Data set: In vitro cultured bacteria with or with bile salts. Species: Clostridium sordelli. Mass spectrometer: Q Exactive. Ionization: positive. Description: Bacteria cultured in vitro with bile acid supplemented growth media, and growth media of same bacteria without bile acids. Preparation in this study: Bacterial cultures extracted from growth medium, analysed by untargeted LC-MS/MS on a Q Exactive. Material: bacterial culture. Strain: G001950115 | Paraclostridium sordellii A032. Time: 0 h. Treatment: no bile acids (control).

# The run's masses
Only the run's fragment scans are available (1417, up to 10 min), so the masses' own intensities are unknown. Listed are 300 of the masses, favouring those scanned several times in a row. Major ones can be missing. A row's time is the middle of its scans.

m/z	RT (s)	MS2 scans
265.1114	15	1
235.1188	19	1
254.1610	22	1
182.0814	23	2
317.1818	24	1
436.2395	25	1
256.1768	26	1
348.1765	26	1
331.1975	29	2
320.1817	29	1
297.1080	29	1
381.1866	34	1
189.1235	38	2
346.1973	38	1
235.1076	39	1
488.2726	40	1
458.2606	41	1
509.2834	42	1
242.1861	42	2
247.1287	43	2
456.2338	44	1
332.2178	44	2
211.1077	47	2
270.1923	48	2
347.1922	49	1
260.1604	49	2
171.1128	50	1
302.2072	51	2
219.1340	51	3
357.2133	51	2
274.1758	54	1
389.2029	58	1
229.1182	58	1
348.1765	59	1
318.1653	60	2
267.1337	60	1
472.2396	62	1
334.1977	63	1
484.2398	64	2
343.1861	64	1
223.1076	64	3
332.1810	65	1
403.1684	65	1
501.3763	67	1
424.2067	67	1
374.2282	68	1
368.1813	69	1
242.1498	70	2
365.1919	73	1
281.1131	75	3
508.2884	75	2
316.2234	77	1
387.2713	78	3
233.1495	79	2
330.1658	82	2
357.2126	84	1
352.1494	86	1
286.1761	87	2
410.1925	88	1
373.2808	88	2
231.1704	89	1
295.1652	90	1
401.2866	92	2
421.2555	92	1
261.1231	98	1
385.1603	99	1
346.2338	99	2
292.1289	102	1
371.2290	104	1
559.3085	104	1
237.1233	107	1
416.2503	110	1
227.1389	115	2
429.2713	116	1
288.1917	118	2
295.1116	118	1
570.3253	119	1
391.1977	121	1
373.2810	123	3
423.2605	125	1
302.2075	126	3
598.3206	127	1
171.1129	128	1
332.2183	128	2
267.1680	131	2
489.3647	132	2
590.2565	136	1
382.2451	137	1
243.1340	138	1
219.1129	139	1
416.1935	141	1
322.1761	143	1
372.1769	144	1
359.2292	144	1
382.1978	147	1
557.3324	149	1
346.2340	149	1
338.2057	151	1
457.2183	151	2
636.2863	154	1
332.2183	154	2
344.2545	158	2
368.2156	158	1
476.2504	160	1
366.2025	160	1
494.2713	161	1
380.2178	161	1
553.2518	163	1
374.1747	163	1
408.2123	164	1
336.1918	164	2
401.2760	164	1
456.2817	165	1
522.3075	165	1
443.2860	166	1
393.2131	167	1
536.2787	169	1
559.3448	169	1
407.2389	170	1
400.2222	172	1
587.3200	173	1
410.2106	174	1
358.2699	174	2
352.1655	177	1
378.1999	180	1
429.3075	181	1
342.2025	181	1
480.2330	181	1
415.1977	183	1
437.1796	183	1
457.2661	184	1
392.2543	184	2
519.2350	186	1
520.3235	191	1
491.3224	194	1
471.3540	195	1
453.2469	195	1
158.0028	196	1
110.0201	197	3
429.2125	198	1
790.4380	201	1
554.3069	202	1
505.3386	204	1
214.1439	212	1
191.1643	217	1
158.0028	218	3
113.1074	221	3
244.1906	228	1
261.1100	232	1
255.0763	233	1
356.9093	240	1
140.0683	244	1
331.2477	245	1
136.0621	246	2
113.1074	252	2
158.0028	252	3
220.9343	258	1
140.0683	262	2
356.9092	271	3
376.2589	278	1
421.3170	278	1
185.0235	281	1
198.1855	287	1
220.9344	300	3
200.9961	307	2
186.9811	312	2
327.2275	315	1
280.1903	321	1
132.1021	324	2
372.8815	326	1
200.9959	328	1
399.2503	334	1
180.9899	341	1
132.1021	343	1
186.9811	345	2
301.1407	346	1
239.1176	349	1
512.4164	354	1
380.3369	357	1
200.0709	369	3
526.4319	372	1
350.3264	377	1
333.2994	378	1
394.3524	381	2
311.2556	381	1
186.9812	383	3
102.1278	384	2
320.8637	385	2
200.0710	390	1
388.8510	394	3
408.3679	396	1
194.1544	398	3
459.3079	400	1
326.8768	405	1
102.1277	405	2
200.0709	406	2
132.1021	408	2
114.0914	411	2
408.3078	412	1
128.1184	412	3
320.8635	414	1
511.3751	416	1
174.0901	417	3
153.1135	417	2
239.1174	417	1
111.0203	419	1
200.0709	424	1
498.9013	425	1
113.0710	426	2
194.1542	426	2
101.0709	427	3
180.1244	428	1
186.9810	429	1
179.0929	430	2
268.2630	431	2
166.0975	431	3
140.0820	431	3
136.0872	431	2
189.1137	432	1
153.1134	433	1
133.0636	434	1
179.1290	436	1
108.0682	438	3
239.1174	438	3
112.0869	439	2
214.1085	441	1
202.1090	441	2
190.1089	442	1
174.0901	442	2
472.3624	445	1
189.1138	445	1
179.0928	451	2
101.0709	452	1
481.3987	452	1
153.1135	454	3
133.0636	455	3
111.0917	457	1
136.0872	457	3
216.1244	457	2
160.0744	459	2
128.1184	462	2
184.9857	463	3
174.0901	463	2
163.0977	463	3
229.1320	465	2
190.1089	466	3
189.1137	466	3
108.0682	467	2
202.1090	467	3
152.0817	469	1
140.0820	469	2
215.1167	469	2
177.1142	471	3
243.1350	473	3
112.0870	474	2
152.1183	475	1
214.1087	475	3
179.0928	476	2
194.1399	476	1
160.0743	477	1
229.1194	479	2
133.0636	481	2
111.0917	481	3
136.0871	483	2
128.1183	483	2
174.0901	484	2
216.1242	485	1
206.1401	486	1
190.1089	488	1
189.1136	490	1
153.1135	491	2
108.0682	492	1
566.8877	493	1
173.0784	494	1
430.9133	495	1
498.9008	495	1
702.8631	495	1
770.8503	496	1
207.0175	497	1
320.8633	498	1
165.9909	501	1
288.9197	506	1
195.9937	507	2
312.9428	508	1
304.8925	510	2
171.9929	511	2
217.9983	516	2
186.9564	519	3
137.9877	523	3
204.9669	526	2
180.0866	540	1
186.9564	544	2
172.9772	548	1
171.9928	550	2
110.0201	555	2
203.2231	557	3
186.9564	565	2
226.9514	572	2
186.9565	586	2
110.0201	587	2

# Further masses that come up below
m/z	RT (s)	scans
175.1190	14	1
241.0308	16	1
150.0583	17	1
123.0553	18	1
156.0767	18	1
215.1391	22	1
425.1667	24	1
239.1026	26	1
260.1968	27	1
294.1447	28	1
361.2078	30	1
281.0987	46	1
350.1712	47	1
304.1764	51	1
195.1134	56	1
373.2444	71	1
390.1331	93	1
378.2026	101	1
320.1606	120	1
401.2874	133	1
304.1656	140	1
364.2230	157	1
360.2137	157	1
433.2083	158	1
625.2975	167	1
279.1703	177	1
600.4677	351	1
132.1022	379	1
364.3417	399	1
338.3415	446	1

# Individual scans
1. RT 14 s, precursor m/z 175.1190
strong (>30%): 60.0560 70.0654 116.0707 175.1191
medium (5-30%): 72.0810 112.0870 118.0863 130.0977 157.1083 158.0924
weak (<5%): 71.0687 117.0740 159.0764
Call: Putatively Arginine (C6H14N4O2, [M+H]+): N=C(N)NCCCC(N)C(=O)O. Class: Carboxylic acids and derivatives.
Fragment ions: 175.1191 C6H15N4O2+ (precursor); 158.0924 C6H12N3O2+ (NH3 lost); 157.1083 C6H13N4O+ (H2O lost); 130.0977 C5H12N3O+ (CH3NO lost); 116.0707 C5H10NO2+ (*CCCC(N)C(=O)O); 112.0870 C5H10N3+ (CH5NO2 lost); 72.0810 C4H10N+; 70.0654 C4H8N+

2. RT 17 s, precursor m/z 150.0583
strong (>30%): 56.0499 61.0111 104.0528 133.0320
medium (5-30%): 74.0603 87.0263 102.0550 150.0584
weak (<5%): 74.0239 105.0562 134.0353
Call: [M+H]+, C5H11NO2S, NC(CCSC)C(=O)O, Methionine [level 2]. Belongs to Organic acids and derivatives > Carboxylic acids and derivatives.
Fragment ions: 150.0584 C5H12NO2S+ (precursor); 133.0320 C5H9O2S+ (NH3 lost); 104.0528 C4H10NS+ (CH2O2 lost); 102.0550 C4H8NO2+ (CH4S lost); 87.0263 C4H7S+ (CH5NO2 lost); 74.0603 C3H8NO+ (C2H4OS lost); 74.0239 C2H4NO2+ (C3H8S lost); 61.0111 C2H5S+ (C3H7NO2 lost); 56.0499 C3H6N+ (C2H6O2S lost)

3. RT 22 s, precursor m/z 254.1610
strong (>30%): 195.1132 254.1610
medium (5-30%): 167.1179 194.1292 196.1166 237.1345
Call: Tentatively Verpacamide A, NC(N)=NCCCC1NC(=O)C2CCCN2C1=O or a related isomer (C11H19N5O2, [M+H]+). (p = 0.60). Likely class: Carboxylic acids and derivatives.
Fragment ions: 254.1610 C11H20N5O2+ (precursor); 237.1345 C11H17N4O2+ (NH3 lost); 195.1132 C10H15N2O2+ (CH5N3 lost); 194.1292 C10H16N3O+ (CH4N2O lost); 167.1179 C9H15N2O+ (C2H5N3O lost)

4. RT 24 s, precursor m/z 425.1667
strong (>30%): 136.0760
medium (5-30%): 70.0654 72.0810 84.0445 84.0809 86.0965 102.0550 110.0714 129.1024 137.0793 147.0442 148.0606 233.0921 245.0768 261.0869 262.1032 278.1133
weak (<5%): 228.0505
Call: Tentatively Tyr-Asn-Glu, NC(=O)CC(NC(=O)C(N)Cc1ccc(O)cc1)C(=O)NC(CCC(=O)O)C(=O)O or a related isomer (C18H24N4O8, [M+H]+). (p = 0.60). Likely class: Polypeptides.
Fragment ions: 278.1133 C13H16N3O4+; 262.1032 C9H16N3O6+; 261.0869 C13H13N2O4+; 245.0768 C9H13N2O6+; 233.0921 C12H13N2O3+; 228.0505 C9H10NO6+; 148.0606 C5H10NO4+; 147.0442 C9H7O2+; 136.0760 C8H10NO+; 129.1024 C6H13N2O+; 110.0714 C5H8N3+; 102.0550 C4H8NO2+; 86.0965 C5H12N+; 84.0809 C5H10N+; 84.0445 C4H6NO+; 72.0810 C4H10N+; 70.0654 C4H8N+

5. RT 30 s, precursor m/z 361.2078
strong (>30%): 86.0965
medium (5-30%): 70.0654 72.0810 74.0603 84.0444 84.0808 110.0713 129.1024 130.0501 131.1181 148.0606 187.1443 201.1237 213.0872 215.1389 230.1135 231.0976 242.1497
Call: Tentatively Leu-Gln-Thr, CC(C)CC(N)C(=O)NC(CCC(N)=O)C(=O)NC(C(=O)O)C(C)O or a related isomer (C15H28N4O6, [M+H]+). (p = 0.52).
Candidates for C15H28N4O6 [M+H]+, with the chance of each: Leu-Gln-Thr, CC(C)CC(N)C(=O)NC(CCC(N)=O)C(=O)NC(C(=O)O)C(C)O 33%; Leu-Thr-Gln, CC(C)CC(N)C(=O)NC(C(=O)NC(CCC(N)=O)C(=O)O)C(C)O 5%; Ile-Gln-Thr, CCC(C)C(N)C(=O)NC(CCC(N)=O)C(=O)NC(C(=O)O)C(C)O 5%; none of these 57%
Fragment ions: 242.1497 C11H20N3O3+; 231.0976 C9H15N2O5+; 230.1135 C9H16N3O4+; 215.1389 C10H19N2O3+; 213.0872 C9H13N2O4+; 201.1237 C9H17N2O3+; 187.1443 C9H19N2O2+; 148.0606 C5H10NO4+; 131.1181 C6H15N2O+; 130.0501 C5H8NO3+; 129.1024 C6H13N2O+; 110.0713 C5H8N3+; 86.0965 C5H12N+; 84.0808 C5H10N+; 84.0444 C4H6NO+; 74.0603 C3H8NO+; 72.0810 C4H10N+; 70.0654 C4H8N+

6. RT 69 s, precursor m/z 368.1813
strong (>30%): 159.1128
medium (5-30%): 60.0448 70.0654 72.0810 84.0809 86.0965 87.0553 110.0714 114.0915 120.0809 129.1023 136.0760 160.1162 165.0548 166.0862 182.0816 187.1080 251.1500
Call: Tentatively Ser-Val-Tyr, CC(C)C(NC(=O)C(N)CO)C(=O)NC(Cc1ccc(O)cc1)C(=O)O or a related isomer (C17H25N3O6, [M+H]+). (p = 0.52).
Candidates for C17H25N3O6 [M+H]+, with the chance of each: Ser-Val-Tyr, CC(C)C(NC(=O)C(N)CO)C(=O)NC(Cc1ccc(O)cc1)C(=O)O 28%; Val-Ser-Tyr, CC(C)C(N)C(=O)NC(CO)C(=O)NC(Cc1ccc(O)cc1)C(=O)O 5%; none of these 67%
Fragment ions: 251.1500 C11H23O6+; 187.1080 C8H15N2O3+; 182.0816 C9H12NO3+; 166.0862 C9H12NO2+; 165.0548 C9H9O3+; 159.1128 C7H15N2O2+; 136.0760 C8H10NO+; 129.1023 C6H13N2O+; 120.0809 C8H10N+; 114.0915 C6H12NO+; 110.0714 C5H8N3+; 87.0553 C3H7N2O+; 86.0965 C5H12N+; 84.0809 C5H10N+; 72.0810 C4H10N+; 70.0654 C4H8N+; 60.0448 C2H6NO+

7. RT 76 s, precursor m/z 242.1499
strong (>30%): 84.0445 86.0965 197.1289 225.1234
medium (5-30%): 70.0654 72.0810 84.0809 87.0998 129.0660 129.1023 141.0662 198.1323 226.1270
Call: Tentatively CC(C)CC1NC(=O)C(CCC(N)=O)NC1=O or a related isomer (C11H19N3O3, [M+H]+). (p = 0.63). Likely class: Carboxylic acids and derivatives.
Fragment ions: 225.1234 C11H17N2O3+ (NH3 lost); 197.1289 C10H17N2O2+ (CH3NO lost); 141.0662 C6H9N2O2+; 129.1023 C6H13N2O+; 129.0660 C5H9N2O2+; 86.0965 C5H12N+; 84.0809 C5H10N+; 84.0445 C4H6NO+; 72.0810 C4H10N+; 70.0654 C4H8N+

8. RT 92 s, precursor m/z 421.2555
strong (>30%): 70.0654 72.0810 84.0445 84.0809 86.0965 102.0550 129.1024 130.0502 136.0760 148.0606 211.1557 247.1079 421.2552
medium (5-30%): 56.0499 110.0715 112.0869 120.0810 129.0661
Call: Tentatively Arg-Val-Phe, CC(C)C(NC(=O)C(N)CCCN=C(N)N)C(=O)NC(Cc1ccccc1)C(=O)O or a related isomer (C20H32N6O4, [M+H]+). (p = 0.51).
Candidates for C20H32N6O4 [M+H]+, with the chance of each: Arg-Val-Phe, CC(C)C(NC(=O)C(N)CCCN=C(N)N)C(=O)NC(Cc1ccccc1)C(=O)O 42%; none of these 58%
Fragment ions: 421.2552 C20H33N6O4+ (precursor); 247.1079 C13H15N2O3+; 211.1557 C10H19N4O+; 148.0606 C5H10NO4+; 136.0760 C8H10NO+; 130.0502 C5H8NO3+; 129.1024 C6H13N2O+; 129.0661 C5H9N2O2+; 120.0810 C8H10N+; 112.0869 C5H10N3+; 110.0715 C5H8N3+; 102.0550 C4H8NO2+; 86.0965 C5H12N+; 84.0809 C5H10N+; 84.0445 C4H6NO+; 72.0810 C4H10N+; 70.0654 C4H8N+; 56.0499 C3H6N+

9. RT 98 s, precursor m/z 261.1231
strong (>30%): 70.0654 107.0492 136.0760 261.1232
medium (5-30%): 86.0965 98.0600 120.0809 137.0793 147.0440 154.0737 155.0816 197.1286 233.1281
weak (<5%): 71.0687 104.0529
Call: [M+H]+ of cyclo(tyrosyl-prolyl) (C14H16N2O3); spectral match. O=C1C(Cc2ccc(O)cc2)N=C(O)C2CCCN12. Belongs to Organic acids and derivatives / Carboxylic acids and derivatives.
Fragment ions: 261.1232 C14H17N2O3+ (precursor); 233.1281 C13H17N2O2+ (CO lost); 155.0816 C7H11N2O2+ (*C1N=C(O)C2CCCN2C1=O); 147.0440 C9H7O2+; 136.0760 C8H10NO+ tyrosine immonium; 107.0492 C7H7O+ hydroxybenzyl; 98.0600 C5H8NO+; 70.0654 C4H8N+ pyrrolinium (proline/pyrrolidine immonium)

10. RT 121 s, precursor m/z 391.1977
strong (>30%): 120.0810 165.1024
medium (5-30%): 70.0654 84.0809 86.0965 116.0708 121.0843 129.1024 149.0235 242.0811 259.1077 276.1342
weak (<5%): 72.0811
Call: Tentatively Phe-Gln-Pro, NC(=O)CCC(NC(=O)C(N)Cc1ccccc1)C(=O)N1CCCC1C(=O)O or a related isomer (C19H26N4O5, [M+H]+). (p = 0.68). Likely class: Carboxylic acids and derivatives.
Fragment ions: 276.1342 C14H18N3O3+; 259.1077 C14H15N2O3+; 242.0811 C14H12NO3+; 165.1024 C9H13N2O+; 149.0235 C8H5O3+; 129.1024 C6H13N2O+; 120.0810 C8H10N+; 116.0708 C5H10NO2+; 86.0965 C5H12N+; 84.0809 C5H10N+; 72.0811 C4H10N+; 70.0654 C4H8N+

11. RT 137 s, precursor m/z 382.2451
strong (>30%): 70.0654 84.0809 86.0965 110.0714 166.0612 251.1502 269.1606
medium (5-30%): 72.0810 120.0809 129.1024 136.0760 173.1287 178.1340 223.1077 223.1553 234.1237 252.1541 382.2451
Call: Tentatively CCC(C)C(NC(=O)C(Cc1cnc[nH]1)NC(=O)C(N)CC(C)C)C(=O)O or a related isomer (C18H31N5O4, [M+H]+). (p = 0.52). Likely class: Polypeptides.
Fragment ions: 382.2451 C18H32N5O4+ (precursor); 269.1606 C12H21N4O3+; 251.1502 C12H19N4O2+; 234.1237 C12H16N3O2+; 223.1553 C11H19N4O+; 223.1077 C11H15N2O3+; 178.1340 C10H16N3+; 173.1287 C8H17N2O2+; 166.0612 C7H8N3O2+; 136.0760 C8H10NO+; 129.1024 C6H13N2O+; 120.0809 C8H10N+; 110.0714 C5H8N3+; 86.0965 C5H12N+; 84.0809 C5H10N+; 72.0810 C4H10N+; 70.0654 C4H8N+

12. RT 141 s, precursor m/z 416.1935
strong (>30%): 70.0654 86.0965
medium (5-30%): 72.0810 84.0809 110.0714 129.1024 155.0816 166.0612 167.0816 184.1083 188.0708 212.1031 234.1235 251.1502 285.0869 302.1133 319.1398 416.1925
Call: Tentatively NC(=O)CC(NC(=O)C1CCCN1)C(=O)NC(Cc1c[nH]c2ccccc12)C(=O)O or a related isomer (C20H25N5O5, [M+H]+). (p = 0.68). Likely class: Carboxylic acids and derivatives.
Fragment ions: 416.1925 C20H26N5O5+ (precursor); 319.1398 C15H19N4O4+ (C5H7NO lost); 302.1133 C15H16N3O4+; 285.0869 C15H13N2O4+; 251.1502 C12H19N4O2+; 234.1235 C12H16N3O2+; 212.1031 C9H14N3O3+; 188.0708 C11H10NO2+; 184.1083 C8H14N3O2+; 167.0816 C8H11N2O2+; 166.0612 C7H8N3O2+; 155.0816 C7H11N2O2+; 129.1024 C6H13N2O+; 110.0714 C5H8N3+; 86.0965 C5H12N+; 84.0809 C5H10N+; 72.0810 C4H10N+; 70.0654 C4H8N+

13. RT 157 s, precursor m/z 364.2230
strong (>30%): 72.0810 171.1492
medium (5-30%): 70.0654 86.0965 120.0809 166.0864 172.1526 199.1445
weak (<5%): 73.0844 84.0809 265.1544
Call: Likely Val-Val-Phe, CC(C)C(N)C(=O)NC(C(=O)NC(Cc1ccccc1)C(=O)O)C(C)C or a close isomer (C19H29N3O4, [M+H]+). (p = 0.75). Likely class: Polypeptides.
Fragment ions: 265.1544 C14H21N2O3+ (C5H9NO lost); 199.1445 C10H19N2O2+; 171.1492 C9H19N2O+; 166.0864 C9H12NO2+; 120.0809 C8H10N+; 86.0965 C5H12N+; 84.0809 C5H10N+; 72.0810 C4H10N+; 70.0654 C4H8N+

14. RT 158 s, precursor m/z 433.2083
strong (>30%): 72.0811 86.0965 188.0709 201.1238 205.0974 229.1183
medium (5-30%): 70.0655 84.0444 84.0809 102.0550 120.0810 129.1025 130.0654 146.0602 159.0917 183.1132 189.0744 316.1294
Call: Tentatively CC(C)C(N)C(=O)NC(CCC(=O)O)C(=O)NC(Cc1c[nH]c2ccccc12)C(=O)O or a related isomer (C21H28N4O6, [M+H]+). (p = 0.52). Likely class: Polypeptides.
Candidates for C21H28N4O6 [M+H]+, with the chance of each: CC(C)C(N)C(=O)NC(CCC(=O)O)C(=O)NC(Cc1c[nH]c2ccccc12)C(=O)O 34%; CC(C)C(NC(=O)C(N)CCC(=O)O)C(=O)NC(Cc1c[nH]c2ccccc12)C(=O)O 7%; none of these 59%
Fragment ions: 316.1294 C16H18N3O4+; 229.1183 C10H17N2O4+; 205.0974 C11H13N2O2+; 201.1238 C9H17N2O3+; 188.0709 C11H10NO2+; 183.1132 C9H15N2O2+; 159.0917 C10H11N2+; 146.0602 C9H8NO+; 130.0654 C9H8N+; 129.1025 C6H13N2O+; 120.0810 C8H10N+; 102.0550 C4H8NO2+; 86.0965 C5H12N+; 84.0809 C5H10N+; 84.0444 C4H6NO+; 72.0811 C4H10N+; 70.0655 C4H8N+

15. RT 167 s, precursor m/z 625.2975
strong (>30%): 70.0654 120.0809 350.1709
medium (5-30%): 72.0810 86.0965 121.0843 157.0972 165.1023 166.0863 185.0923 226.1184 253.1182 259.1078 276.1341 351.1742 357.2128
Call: Tentatively NC(=O)CCC(NC(=O)C(N)Cc1ccccc1)C(=O)N1CCCC1C(=O)NC(CO)C(=O)NC(Cc1ccccc1)C(=O)O or a related isomer (C31H40N6O8, [M+H]+). (p = 0.61). Likely class: Carboxylic acids and derivatives.
Fragment ions: 357.2128 C16H29N4O5+; 350.1709 C17H24N3O5+; 276.1341 C14H18N3O3+; 259.1078 C14H15N2O3+; 253.1182 C12H17N2O4+; 226.1184 C10H16N3O3+; 185.0923 C8H13N2O3+; 166.0863 C9H12NO2+; 165.1023 C9H13N2O+; 157.0972 C7H13N2O2+; 120.0809 C8H10N+; 86.0965 C5H12N+; 72.0810 C4H10N+; 70.0654 C4H8N+

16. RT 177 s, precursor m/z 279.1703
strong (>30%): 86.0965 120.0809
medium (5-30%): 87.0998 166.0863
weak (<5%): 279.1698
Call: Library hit: H-Leu-Phe-OH; C15H22N2O3; [M+H]+; c1(CC(NC(=O)C(N)CC(C)C)C(=O)O)ccccc1. Isomers are not excluded. Class: Organic acids and derivatives / Carboxylic acids and derivatives.
Fragment ions: 279.1698 C15H23N2O3+ (precursor); 166.0863 C9H12NO2+; 120.0809 C8H10N+; 86.0965 C5H12N+

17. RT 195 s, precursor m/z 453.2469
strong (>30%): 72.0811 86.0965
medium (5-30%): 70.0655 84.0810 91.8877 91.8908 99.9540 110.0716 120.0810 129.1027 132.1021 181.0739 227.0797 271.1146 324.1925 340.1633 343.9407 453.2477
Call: Tentatively CCC(C)C(N)C(=O)NC(Cc1c[nH]c2ccccc12)C(=O)NC(CC(C)C)C(=O)O or a related isomer (C23H34N4O4, [M+Na]+). (p = 0.51). Likely class: Polypeptides. This ion alone may not settle the call.
Fragment ions: 453.2477 C23H34N4NaO4+ (precursor); 340.1633 C17H23N3NaO3+; 227.0797 C11H12N2NaO2+; 181.0739 C10H10N2Na+; 132.1021 C6H14NO2+; 129.1027 C6H13N2O+; 120.0810 C8H10N+; 110.0716 C5H8N3+; 86.0965 C5H12N+; 84.0810 C5H10N+; 72.0811 C4H10N+; 70.0655 C4H8N+

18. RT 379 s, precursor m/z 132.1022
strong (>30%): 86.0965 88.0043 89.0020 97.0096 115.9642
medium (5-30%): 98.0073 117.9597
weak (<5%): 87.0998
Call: Tentatively Leucine, CC(C)CC(N)C(=O)O or a related isomer (C6H13NO2, [M+H]+). Much of the strong signal is not assigned to this ion.

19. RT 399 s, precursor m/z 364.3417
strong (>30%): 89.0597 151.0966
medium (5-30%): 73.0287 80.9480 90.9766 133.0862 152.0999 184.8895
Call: Tentatively 2-[2-(2-tetradecoxyethoxy)ethoxy]ethanol, CCCCCCCCCCCCCCOCCOCCOCCO or a related isomer (C20H42O4, [M+NH4]+). (p = 0.52). Likely class: Organooxygen compounds.
Fragment ions: 151.0966 C6H15O4+; 73.0287 C3H5O2+

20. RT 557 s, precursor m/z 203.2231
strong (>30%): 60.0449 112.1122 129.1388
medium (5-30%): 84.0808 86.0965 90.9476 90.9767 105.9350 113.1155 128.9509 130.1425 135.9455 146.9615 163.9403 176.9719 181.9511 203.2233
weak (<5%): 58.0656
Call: [M+H]+ of C10H26N4, probably Spermine, NCCCNCCCCNCCCN. Much of the strong signal is not assigned to this ion.

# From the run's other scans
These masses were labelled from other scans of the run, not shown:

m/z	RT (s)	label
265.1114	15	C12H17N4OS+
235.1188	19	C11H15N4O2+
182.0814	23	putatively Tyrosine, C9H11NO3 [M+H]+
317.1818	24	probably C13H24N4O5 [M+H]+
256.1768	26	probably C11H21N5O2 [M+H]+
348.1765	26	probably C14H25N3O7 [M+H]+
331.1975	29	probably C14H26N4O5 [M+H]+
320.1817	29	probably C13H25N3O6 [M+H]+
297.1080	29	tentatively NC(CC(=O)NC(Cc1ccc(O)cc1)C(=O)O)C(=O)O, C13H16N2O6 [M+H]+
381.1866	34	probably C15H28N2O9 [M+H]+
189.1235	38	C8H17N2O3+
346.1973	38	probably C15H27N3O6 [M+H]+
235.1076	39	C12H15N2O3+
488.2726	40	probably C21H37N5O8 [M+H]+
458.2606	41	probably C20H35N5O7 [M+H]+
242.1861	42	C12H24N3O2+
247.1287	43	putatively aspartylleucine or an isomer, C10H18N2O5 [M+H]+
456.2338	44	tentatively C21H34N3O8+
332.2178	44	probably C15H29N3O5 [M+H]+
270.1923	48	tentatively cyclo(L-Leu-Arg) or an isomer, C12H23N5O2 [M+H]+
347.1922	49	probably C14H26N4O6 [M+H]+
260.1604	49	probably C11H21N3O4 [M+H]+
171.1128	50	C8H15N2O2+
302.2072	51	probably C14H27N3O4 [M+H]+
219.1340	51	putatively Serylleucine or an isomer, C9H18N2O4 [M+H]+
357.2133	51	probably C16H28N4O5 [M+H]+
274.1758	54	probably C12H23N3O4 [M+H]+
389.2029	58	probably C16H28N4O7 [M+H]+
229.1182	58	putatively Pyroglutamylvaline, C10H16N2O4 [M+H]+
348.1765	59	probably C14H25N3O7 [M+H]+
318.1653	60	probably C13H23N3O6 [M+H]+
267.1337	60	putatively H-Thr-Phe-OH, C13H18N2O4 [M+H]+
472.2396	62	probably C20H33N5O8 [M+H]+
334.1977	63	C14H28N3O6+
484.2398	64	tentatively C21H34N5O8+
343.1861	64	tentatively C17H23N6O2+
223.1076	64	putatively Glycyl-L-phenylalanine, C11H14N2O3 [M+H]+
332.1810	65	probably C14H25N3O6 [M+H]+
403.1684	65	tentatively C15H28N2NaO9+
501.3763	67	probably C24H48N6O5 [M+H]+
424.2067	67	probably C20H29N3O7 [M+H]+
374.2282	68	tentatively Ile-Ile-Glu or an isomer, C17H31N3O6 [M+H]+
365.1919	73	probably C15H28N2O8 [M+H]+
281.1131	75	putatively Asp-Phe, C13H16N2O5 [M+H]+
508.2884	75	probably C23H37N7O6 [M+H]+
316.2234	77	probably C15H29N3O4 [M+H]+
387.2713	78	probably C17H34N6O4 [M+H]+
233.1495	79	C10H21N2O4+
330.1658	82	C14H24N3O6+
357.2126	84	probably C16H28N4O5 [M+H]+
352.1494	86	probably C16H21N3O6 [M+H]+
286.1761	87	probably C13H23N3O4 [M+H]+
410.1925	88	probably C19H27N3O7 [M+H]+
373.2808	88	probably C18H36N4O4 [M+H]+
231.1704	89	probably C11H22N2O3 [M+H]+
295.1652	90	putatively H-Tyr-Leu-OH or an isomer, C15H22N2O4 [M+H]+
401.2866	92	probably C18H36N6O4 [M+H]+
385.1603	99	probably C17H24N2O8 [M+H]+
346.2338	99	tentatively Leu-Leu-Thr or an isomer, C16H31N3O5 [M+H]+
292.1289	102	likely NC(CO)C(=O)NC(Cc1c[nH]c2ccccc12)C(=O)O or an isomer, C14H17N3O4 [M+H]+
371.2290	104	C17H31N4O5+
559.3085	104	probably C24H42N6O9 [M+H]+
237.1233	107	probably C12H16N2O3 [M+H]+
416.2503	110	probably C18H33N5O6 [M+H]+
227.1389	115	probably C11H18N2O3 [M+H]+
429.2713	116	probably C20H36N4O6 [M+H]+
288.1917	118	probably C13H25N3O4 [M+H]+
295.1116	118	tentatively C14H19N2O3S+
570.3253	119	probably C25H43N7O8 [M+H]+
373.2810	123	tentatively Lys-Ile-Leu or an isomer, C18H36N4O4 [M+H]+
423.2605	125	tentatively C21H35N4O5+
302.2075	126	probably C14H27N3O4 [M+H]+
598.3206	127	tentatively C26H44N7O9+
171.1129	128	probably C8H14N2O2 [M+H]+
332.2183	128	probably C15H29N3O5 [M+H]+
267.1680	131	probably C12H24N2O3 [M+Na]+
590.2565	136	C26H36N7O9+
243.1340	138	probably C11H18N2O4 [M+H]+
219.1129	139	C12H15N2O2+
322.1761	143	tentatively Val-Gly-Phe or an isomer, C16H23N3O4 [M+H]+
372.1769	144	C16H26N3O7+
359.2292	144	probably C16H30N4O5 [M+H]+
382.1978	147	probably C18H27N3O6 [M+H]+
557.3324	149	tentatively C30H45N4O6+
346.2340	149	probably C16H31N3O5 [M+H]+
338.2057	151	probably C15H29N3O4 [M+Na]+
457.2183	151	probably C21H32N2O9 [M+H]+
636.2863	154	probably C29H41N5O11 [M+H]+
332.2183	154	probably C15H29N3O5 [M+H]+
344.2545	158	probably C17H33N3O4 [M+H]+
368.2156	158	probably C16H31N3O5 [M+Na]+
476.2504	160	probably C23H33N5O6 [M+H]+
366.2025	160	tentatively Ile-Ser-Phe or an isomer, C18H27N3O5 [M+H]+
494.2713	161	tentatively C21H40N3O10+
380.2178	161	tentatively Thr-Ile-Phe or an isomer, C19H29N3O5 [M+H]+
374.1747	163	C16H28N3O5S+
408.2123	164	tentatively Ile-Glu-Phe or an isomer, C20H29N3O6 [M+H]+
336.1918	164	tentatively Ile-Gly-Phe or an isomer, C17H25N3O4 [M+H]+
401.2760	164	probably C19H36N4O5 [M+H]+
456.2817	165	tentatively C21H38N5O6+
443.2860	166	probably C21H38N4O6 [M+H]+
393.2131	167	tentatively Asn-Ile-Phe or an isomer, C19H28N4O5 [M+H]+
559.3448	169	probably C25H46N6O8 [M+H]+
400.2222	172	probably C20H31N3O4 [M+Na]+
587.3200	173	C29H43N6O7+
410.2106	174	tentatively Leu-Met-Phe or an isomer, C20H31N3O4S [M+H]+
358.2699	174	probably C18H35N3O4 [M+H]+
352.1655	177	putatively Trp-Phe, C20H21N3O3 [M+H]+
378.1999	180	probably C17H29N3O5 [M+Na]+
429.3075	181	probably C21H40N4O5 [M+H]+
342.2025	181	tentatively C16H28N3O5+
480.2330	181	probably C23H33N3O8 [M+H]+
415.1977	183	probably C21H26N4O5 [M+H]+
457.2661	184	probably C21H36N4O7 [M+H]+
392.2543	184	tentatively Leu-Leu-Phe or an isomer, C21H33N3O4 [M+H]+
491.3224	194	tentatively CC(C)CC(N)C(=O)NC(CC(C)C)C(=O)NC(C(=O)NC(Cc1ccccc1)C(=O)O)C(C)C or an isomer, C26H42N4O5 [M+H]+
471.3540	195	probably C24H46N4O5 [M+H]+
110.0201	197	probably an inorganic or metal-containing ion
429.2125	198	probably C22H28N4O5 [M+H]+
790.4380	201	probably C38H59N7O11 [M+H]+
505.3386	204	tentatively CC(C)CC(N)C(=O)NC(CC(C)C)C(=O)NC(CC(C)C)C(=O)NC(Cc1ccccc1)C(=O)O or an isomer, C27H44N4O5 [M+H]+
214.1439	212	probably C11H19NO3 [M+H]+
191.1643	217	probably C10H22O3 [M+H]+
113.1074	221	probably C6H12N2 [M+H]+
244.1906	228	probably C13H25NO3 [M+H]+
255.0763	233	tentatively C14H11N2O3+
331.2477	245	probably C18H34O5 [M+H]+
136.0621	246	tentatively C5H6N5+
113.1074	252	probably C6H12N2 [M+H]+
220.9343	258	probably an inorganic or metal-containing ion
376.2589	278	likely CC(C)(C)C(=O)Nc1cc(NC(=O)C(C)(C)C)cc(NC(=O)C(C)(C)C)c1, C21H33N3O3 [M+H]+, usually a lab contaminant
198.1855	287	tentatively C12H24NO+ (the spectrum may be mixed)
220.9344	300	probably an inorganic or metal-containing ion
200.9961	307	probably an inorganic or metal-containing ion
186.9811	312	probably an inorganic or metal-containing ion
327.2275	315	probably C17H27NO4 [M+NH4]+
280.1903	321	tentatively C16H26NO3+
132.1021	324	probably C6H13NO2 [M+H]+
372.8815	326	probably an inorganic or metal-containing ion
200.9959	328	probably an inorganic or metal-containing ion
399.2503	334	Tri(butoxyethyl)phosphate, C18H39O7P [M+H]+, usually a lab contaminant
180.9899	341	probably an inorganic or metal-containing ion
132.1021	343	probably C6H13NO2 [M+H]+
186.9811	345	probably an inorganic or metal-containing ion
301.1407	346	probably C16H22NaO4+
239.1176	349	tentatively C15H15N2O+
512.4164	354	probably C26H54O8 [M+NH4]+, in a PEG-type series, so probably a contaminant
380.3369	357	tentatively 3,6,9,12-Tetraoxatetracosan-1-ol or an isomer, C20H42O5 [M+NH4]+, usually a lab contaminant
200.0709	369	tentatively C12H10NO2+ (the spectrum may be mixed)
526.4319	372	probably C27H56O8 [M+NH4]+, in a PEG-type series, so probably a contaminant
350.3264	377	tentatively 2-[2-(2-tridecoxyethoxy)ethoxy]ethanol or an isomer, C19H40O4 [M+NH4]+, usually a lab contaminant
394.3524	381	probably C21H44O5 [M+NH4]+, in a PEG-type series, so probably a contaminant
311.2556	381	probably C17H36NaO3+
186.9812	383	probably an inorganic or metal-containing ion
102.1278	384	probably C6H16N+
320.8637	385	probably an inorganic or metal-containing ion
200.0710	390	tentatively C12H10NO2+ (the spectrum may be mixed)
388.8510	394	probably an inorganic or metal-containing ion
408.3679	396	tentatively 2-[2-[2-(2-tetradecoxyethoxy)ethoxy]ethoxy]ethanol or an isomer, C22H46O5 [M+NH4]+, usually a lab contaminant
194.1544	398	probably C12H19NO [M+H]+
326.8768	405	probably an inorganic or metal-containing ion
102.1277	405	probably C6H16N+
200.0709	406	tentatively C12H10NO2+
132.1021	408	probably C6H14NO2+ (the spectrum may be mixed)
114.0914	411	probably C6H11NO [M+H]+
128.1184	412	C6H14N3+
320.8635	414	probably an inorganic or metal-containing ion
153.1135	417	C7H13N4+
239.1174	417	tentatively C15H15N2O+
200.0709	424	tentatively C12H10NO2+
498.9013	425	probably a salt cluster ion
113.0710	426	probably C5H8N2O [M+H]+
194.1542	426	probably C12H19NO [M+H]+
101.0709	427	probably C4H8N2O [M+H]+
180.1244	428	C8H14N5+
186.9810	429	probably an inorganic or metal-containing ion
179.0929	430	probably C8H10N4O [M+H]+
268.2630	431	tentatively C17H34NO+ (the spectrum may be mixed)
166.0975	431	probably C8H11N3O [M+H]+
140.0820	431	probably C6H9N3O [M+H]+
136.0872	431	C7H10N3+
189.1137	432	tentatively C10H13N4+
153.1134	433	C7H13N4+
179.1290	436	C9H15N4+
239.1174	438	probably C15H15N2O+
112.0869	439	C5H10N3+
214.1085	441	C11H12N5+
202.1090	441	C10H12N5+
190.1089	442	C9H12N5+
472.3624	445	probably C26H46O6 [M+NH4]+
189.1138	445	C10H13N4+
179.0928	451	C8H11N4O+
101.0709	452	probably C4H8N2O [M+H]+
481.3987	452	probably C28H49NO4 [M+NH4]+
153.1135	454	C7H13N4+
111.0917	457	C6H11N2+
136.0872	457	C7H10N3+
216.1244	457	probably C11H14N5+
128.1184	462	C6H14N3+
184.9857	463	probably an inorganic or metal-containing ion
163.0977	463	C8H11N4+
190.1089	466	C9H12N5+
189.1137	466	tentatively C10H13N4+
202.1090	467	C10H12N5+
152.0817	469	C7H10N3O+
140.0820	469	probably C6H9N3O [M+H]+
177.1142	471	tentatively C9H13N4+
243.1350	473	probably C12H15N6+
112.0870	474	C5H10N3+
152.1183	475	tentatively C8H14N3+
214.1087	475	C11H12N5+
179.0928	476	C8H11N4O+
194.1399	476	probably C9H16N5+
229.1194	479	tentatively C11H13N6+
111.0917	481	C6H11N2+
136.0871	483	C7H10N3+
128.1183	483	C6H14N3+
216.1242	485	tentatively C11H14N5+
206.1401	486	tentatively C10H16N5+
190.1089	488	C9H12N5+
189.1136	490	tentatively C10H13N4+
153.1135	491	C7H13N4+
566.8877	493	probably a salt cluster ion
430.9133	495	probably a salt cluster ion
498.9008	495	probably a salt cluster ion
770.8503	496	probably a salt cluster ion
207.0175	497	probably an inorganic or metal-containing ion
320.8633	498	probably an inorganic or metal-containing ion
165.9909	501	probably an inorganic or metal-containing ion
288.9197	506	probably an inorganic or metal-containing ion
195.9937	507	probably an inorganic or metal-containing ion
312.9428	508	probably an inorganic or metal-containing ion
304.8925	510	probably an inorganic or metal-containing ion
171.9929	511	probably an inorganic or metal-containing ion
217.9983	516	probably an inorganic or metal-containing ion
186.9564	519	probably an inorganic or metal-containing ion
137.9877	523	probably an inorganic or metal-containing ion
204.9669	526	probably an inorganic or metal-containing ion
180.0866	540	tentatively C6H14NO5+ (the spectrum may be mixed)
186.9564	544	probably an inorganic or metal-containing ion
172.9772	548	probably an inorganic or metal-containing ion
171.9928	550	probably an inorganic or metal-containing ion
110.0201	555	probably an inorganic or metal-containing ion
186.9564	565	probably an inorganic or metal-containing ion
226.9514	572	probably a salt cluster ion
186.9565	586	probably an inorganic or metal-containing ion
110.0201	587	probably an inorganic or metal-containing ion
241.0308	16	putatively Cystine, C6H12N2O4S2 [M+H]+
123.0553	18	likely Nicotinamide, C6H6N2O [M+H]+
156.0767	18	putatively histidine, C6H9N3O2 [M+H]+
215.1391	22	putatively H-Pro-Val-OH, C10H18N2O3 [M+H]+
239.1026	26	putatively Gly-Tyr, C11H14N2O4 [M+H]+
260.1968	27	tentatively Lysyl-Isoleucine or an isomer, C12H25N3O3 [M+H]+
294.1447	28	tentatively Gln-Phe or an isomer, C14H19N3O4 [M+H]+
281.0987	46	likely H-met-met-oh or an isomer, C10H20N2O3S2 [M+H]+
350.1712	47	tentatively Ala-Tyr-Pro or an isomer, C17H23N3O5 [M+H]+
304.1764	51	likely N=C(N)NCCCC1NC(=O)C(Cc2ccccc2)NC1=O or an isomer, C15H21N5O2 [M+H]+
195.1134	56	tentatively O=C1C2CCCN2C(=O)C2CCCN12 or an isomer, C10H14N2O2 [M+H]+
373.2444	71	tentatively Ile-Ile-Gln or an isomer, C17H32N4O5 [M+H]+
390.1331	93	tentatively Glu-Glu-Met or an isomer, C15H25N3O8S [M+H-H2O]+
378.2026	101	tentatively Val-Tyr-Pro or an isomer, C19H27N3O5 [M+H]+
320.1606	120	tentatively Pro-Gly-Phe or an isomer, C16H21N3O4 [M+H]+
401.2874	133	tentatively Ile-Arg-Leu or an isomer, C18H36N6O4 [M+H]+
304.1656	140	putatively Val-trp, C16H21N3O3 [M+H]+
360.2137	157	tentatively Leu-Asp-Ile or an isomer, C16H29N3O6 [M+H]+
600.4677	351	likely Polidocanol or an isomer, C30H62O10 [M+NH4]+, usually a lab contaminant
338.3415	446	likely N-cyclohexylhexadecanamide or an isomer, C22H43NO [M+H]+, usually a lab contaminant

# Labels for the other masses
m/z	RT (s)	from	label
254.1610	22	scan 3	tentatively Verpacamide A or an isomer, C11H19N5O2 [M+H]+
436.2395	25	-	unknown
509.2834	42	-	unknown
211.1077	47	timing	probably [M+H-2H2O]+ of the molecule that gives 247.1287 (putatively aspartylleucine or an isomer)
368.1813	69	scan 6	tentatively Ser-Val-Tyr or an isomer, C17H25N3O6 [M+H]+
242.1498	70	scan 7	tentatively CC(C)CC1NC(=O)C(CCC(N)=O)NC1=O or an isomer, C11H19N3O3 [M+H]+
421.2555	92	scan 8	tentatively Arg-Val-Phe or an isomer, C20H32N6O4 [M+H]+
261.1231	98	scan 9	putatively cyclo(tyrosyl-prolyl), C14H16N2O3 [M+H]+
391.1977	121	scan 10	tentatively Phe-Gln-Pro or an isomer, C19H26N4O5 [M+H]+
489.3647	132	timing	probably [2M+H]+ of the molecule that gives 267.1680 (C12H24N2O3)
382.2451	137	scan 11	tentatively CCC(C)C(NC(=O)C(Cc1cnc[nH]1)NC(=O)C(N)CC(C)C)C(=O)O or an isomer, C18H31N5O4 [M+H]+
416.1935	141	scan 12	tentatively NC(=O)CC(NC(=O)C1CCCN1)C(=O)NC(Cc1c[nH]c2ccccc12)C(=O)O or an isomer, C20H25N5O5 [M+H]+
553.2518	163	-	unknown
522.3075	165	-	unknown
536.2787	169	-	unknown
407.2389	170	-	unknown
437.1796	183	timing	probably [M+Na]+ of the molecule that gives 415.1977 (C21H26N4O5)
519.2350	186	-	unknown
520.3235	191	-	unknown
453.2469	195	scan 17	tentatively CCC(C)C(N)C(=O)NC(Cc1c[nH]c2ccccc12)C(=O)NC(CC(C)C)C(=O)O or an isomer, C23H34N4O4 [M+Na]+
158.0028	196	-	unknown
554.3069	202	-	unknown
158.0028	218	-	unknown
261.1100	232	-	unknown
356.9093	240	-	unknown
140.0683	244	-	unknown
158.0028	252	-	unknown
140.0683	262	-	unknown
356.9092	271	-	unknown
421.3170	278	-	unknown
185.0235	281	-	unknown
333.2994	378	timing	probably [M+H]+ of the molecule that gives 350.3264 (tentatively 2-[2-(2-tridecoxyethoxy)ethoxy]ethanol or an isomer), usually a lab contaminant
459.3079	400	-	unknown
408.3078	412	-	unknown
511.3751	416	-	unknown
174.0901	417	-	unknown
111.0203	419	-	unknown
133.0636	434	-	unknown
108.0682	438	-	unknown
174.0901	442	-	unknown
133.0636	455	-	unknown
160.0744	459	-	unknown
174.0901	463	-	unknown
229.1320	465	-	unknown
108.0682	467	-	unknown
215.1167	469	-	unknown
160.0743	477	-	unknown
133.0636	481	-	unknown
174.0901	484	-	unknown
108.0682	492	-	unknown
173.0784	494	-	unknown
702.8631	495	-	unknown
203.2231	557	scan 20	likely Spermine, C10H26N4 [M+H]+ (the spectrum may be mixed)
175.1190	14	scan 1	putatively Arginine, C6H14N4O2 [M+H]+
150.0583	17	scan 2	putatively Methionine, C5H11NO2S [M+H]+
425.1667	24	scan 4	tentatively Tyr-Asn-Glu or an isomer, C18H24N4O8 [M+H]+
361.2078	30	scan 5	tentatively Leu-Gln-Thr or an isomer, C15H28N4O6 [M+H]+
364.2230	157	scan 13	likely Val-Val-Phe or an isomer, C19H29N3O4 [M+H]+
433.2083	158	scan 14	tentatively CC(C)C(N)C(=O)NC(CCC(=O)O)C(=O)NC(Cc1c[nH]c2ccccc12)C(=O)O or an isomer, C21H28N4O6 [M+H]+
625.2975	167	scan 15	tentatively NC(=O)CCC(NC(=O)C(N)Cc1ccccc1)C(=O)N1CCCC1C(=O)NC(CO)C(=O)NC(Cc1ccccc1)C(=O)O or an isomer, C31H40N6O8 [M+H]+
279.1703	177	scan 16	putatively H-Leu-Phe-OH or an isomer, C15H22N2O3 [M+H]+
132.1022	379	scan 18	tentatively Leucine or an isomer, C6H13NO2 [M+H]+ (the spectrum may be mixed)
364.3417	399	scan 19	tentatively 2-[2-(2-tetradecoxyethoxy)ethoxy]ethanol or an isomer, C20H42O4 [M+NH4]+, usually a lab contaminant

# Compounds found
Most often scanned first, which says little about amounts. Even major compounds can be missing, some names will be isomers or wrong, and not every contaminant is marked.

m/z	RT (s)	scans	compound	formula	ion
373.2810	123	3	tentatively Lys-Ile-Leu or an isomer	C18H36N4O4	[M+H]+
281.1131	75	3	putatively Asp-Phe	C13H16N2O5	[M+H]+
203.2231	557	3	likely Spermine (the spectrum may be mixed)	C10H26N4	[M+H]+
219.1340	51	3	putatively Serylleucine or an isomer	C9H18N2O4	[M+H]+
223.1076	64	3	putatively Glycyl-L-phenylalanine	C11H14N2O3	[M+H]+
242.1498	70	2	tentatively CC(C)CC1NC(=O)C(CCC(N)=O)NC1=O or an isomer	C11H19N3O3	[M+H]+
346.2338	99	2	tentatively Leu-Leu-Thr or an isomer	C16H31N3O5	[M+H]+
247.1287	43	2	putatively aspartylleucine or an isomer	C10H18N2O5	[M+H]+
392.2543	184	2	tentatively Leu-Leu-Phe or an isomer	C21H33N3O4	[M+H]+
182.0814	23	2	putatively Tyrosine	C9H11NO3	[M+H]+
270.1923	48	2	tentatively cyclo(L-Leu-Arg) or an isomer	C12H23N5O2	[M+H]+
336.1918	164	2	tentatively Ile-Gly-Phe or an isomer	C17H25N3O4	[M+H]+
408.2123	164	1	tentatively Ile-Glu-Phe or an isomer	C20H29N3O6	[M+H]+
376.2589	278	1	likely CC(C)(C)C(=O)Nc1cc(NC(=O)C(C)(C)C)cc(NC(=O)C(C)(C)C)c1, usually a lab contaminant	C21H33N3O3	[M+H]+
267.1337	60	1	putatively H-Thr-Phe-OH	C13H18N2O4	[M+H]+
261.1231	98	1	putatively cyclo(tyrosyl-prolyl)	C14H16N2O3	[M+H]+
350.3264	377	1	tentatively 2-[2-(2-tridecoxyethoxy)ethoxy]ethanol or an isomer, usually a lab contaminant	C19H40O4	[M+NH4]+
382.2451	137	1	tentatively CCC(C)C(NC(=O)C(Cc1cnc[nH]1)NC(=O)C(N)CC(C)C)C(=O)O or an isomer	C18H31N5O4	[M+H]+
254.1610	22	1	tentatively Verpacamide A or an isomer	C11H19N5O2	[M+H]+
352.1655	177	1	putatively Trp-Phe	C20H21N3O3	[M+H]+
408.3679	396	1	tentatively 2-[2-[2-(2-tetradecoxyethoxy)ethoxy]ethoxy]ethanol or an isomer, usually a lab contaminant	C22H46O5	[M+NH4]+
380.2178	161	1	tentatively Thr-Ile-Phe or an isomer	C19H29N3O5	[M+H]+
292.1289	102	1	likely NC(CO)C(=O)NC(Cc1c[nH]c2ccccc12)C(=O)O or an isomer	C14H17N3O4	[M+H]+
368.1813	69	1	tentatively Ser-Val-Tyr or an isomer	C17H25N3O6	[M+H]+
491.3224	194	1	tentatively CC(C)CC(N)C(=O)NC(CC(C)C)C(=O)NC(C(=O)NC(Cc1ccccc1)C(=O)O)C(C)C or an isomer	C26H42N4O5	[M+H]+
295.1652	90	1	putatively H-Tyr-Leu-OH or an isomer	C15H22N2O4	[M+H]+
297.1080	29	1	tentatively NC(CC(=O)NC(Cc1ccc(O)cc1)C(=O)O)C(=O)O	C13H16N2O6	[M+H]+
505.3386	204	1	tentatively CC(C)CC(N)C(=O)NC(CC(C)C)C(=O)NC(CC(C)C)C(=O)NC(Cc1ccccc1)C(=O)O or an isomer	C27H44N4O5	[M+H]+
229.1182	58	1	putatively Pyroglutamylvaline	C10H16N2O4	[M+H]+
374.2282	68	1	tentatively Ile-Ile-Glu or an isomer	C17H31N3O6	[M+H]+
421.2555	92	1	tentatively Arg-Val-Phe or an isomer	C20H32N6O4	[M+H]+
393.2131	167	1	tentatively Asn-Ile-Phe or an isomer	C19H28N4O5	[M+H]+
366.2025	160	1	tentatively Ile-Ser-Phe or an isomer	C18H27N3O5	[M+H]+
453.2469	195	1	tentatively CCC(C)C(N)C(=O)NC(Cc1c[nH]c2ccccc12)C(=O)NC(CC(C)C)C(=O)O or an isomer	C23H34N4O4	[M+Na]+
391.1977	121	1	tentatively Phe-Gln-Pro or an isomer	C19H26N4O5	[M+H]+
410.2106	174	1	tentatively Leu-Met-Phe or an isomer	C20H31N3O4S	[M+H]+
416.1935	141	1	tentatively NC(=O)CC(NC(=O)C1CCCN1)C(=O)NC(Cc1c[nH]c2ccccc12)C(=O)O or an isomer	C20H25N5O5	[M+H]+
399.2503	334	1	Tri(butoxyethyl)phosphate, usually a lab contaminant	C18H39O7P	[M+H]+
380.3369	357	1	tentatively 3,6,9,12-Tetraoxatetracosan-1-ol or an isomer, usually a lab contaminant	C20H42O5	[M+NH4]+
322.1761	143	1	tentatively Val-Gly-Phe or an isomer	C16H23N3O4	[M+H]+
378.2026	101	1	tentatively Val-Tyr-Pro or an isomer	C19H27N3O5	[M+H]+
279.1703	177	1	putatively H-Leu-Phe-OH or an isomer	C15H22N2O3	[M+H]+
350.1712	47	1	tentatively Ala-Tyr-Pro or an isomer	C17H23N3O5	[M+H]+
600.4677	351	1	likely Polidocanol or an isomer, usually a lab contaminant	C30H62O10	[M+NH4]+
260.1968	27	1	tentatively Lysyl-Isoleucine or an isomer	C12H25N3O3	[M+H]+
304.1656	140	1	putatively Val-trp	C16H21N3O3	[M+H]+
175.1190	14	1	putatively Arginine	C6H14N4O2	[M+H]+
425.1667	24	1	tentatively Tyr-Asn-Glu or an isomer	C18H24N4O8	[M+H]+
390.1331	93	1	tentatively Glu-Glu-Met or an isomer	C15H25N3O8S	[M+H-H2O]+
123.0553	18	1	likely Nicotinamide	C6H6N2O	[M+H]+
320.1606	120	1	tentatively Pro-Gly-Phe or an isomer	C16H21N3O4	[M+H]+
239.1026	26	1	putatively Gly-Tyr	C11H14N2O4	[M+H]+
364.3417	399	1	tentatively 2-[2-(2-tetradecoxyethoxy)ethoxy]ethanol or an isomer, usually a lab contaminant	C20H42O4	[M+NH4]+
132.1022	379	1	tentatively Leucine or an isomer (the spectrum may be mixed)	C6H13NO2	[M+H]+
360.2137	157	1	tentatively Leu-Asp-Ile or an isomer	C16H29N3O6	[M+H]+
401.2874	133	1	tentatively Ile-Arg-Leu or an isomer	C18H36N6O4	[M+H]+
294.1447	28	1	tentatively Gln-Phe or an isomer	C14H19N3O4	[M+H]+
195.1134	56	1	tentatively O=C1C2CCCN2C(=O)C2CCCN12 or an isomer	C10H14N2O2	[M+H]+
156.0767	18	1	putatively histidine	C6H9N3O2	[M+H]+
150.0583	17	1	putatively Methionine	C5H11NO2S	[M+H]+
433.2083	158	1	tentatively CC(C)C(N)C(=O)NC(CCC(=O)O)C(=O)NC(Cc1c[nH]c2ccccc12)C(=O)O or an isomer	C21H28N4O6	[M+H]+
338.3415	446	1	likely N-cyclohexylhexadecanamide or an isomer, usually a lab contaminant	C22H43NO	[M+H]+
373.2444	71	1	tentatively Ile-Ile-Gln or an isomer	C17H32N4O5	[M+H]+
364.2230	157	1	likely Val-Val-Phe or an isomer	C19H29N3O4	[M+H]+
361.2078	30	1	tentatively Leu-Gln-Thr or an isomer	C15H28N4O6	[M+H]+
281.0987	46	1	likely H-met-met-oh or an isomer	C10H20N2O3S2	[M+H]+
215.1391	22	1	putatively H-Pro-Val-OH	C10H18N2O3	[M+H]+
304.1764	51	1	likely N=C(N)NCCCC1NC(=O)C(Cc2ccccc2)NC1=O or an isomer	C15H21N5O2	[M+H]+
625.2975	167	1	tentatively NC(=O)CCC(NC(=O)C(N)Cc1ccccc1)C(=O)N1CCCC1C(=O)NC(CO)C(=O)NC(Cc1ccccc1)C(=O)O or an isomer	C31H40N6O8	[M+H]+
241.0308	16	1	putatively Cystine	C6H12N2O4S2	[M+H]+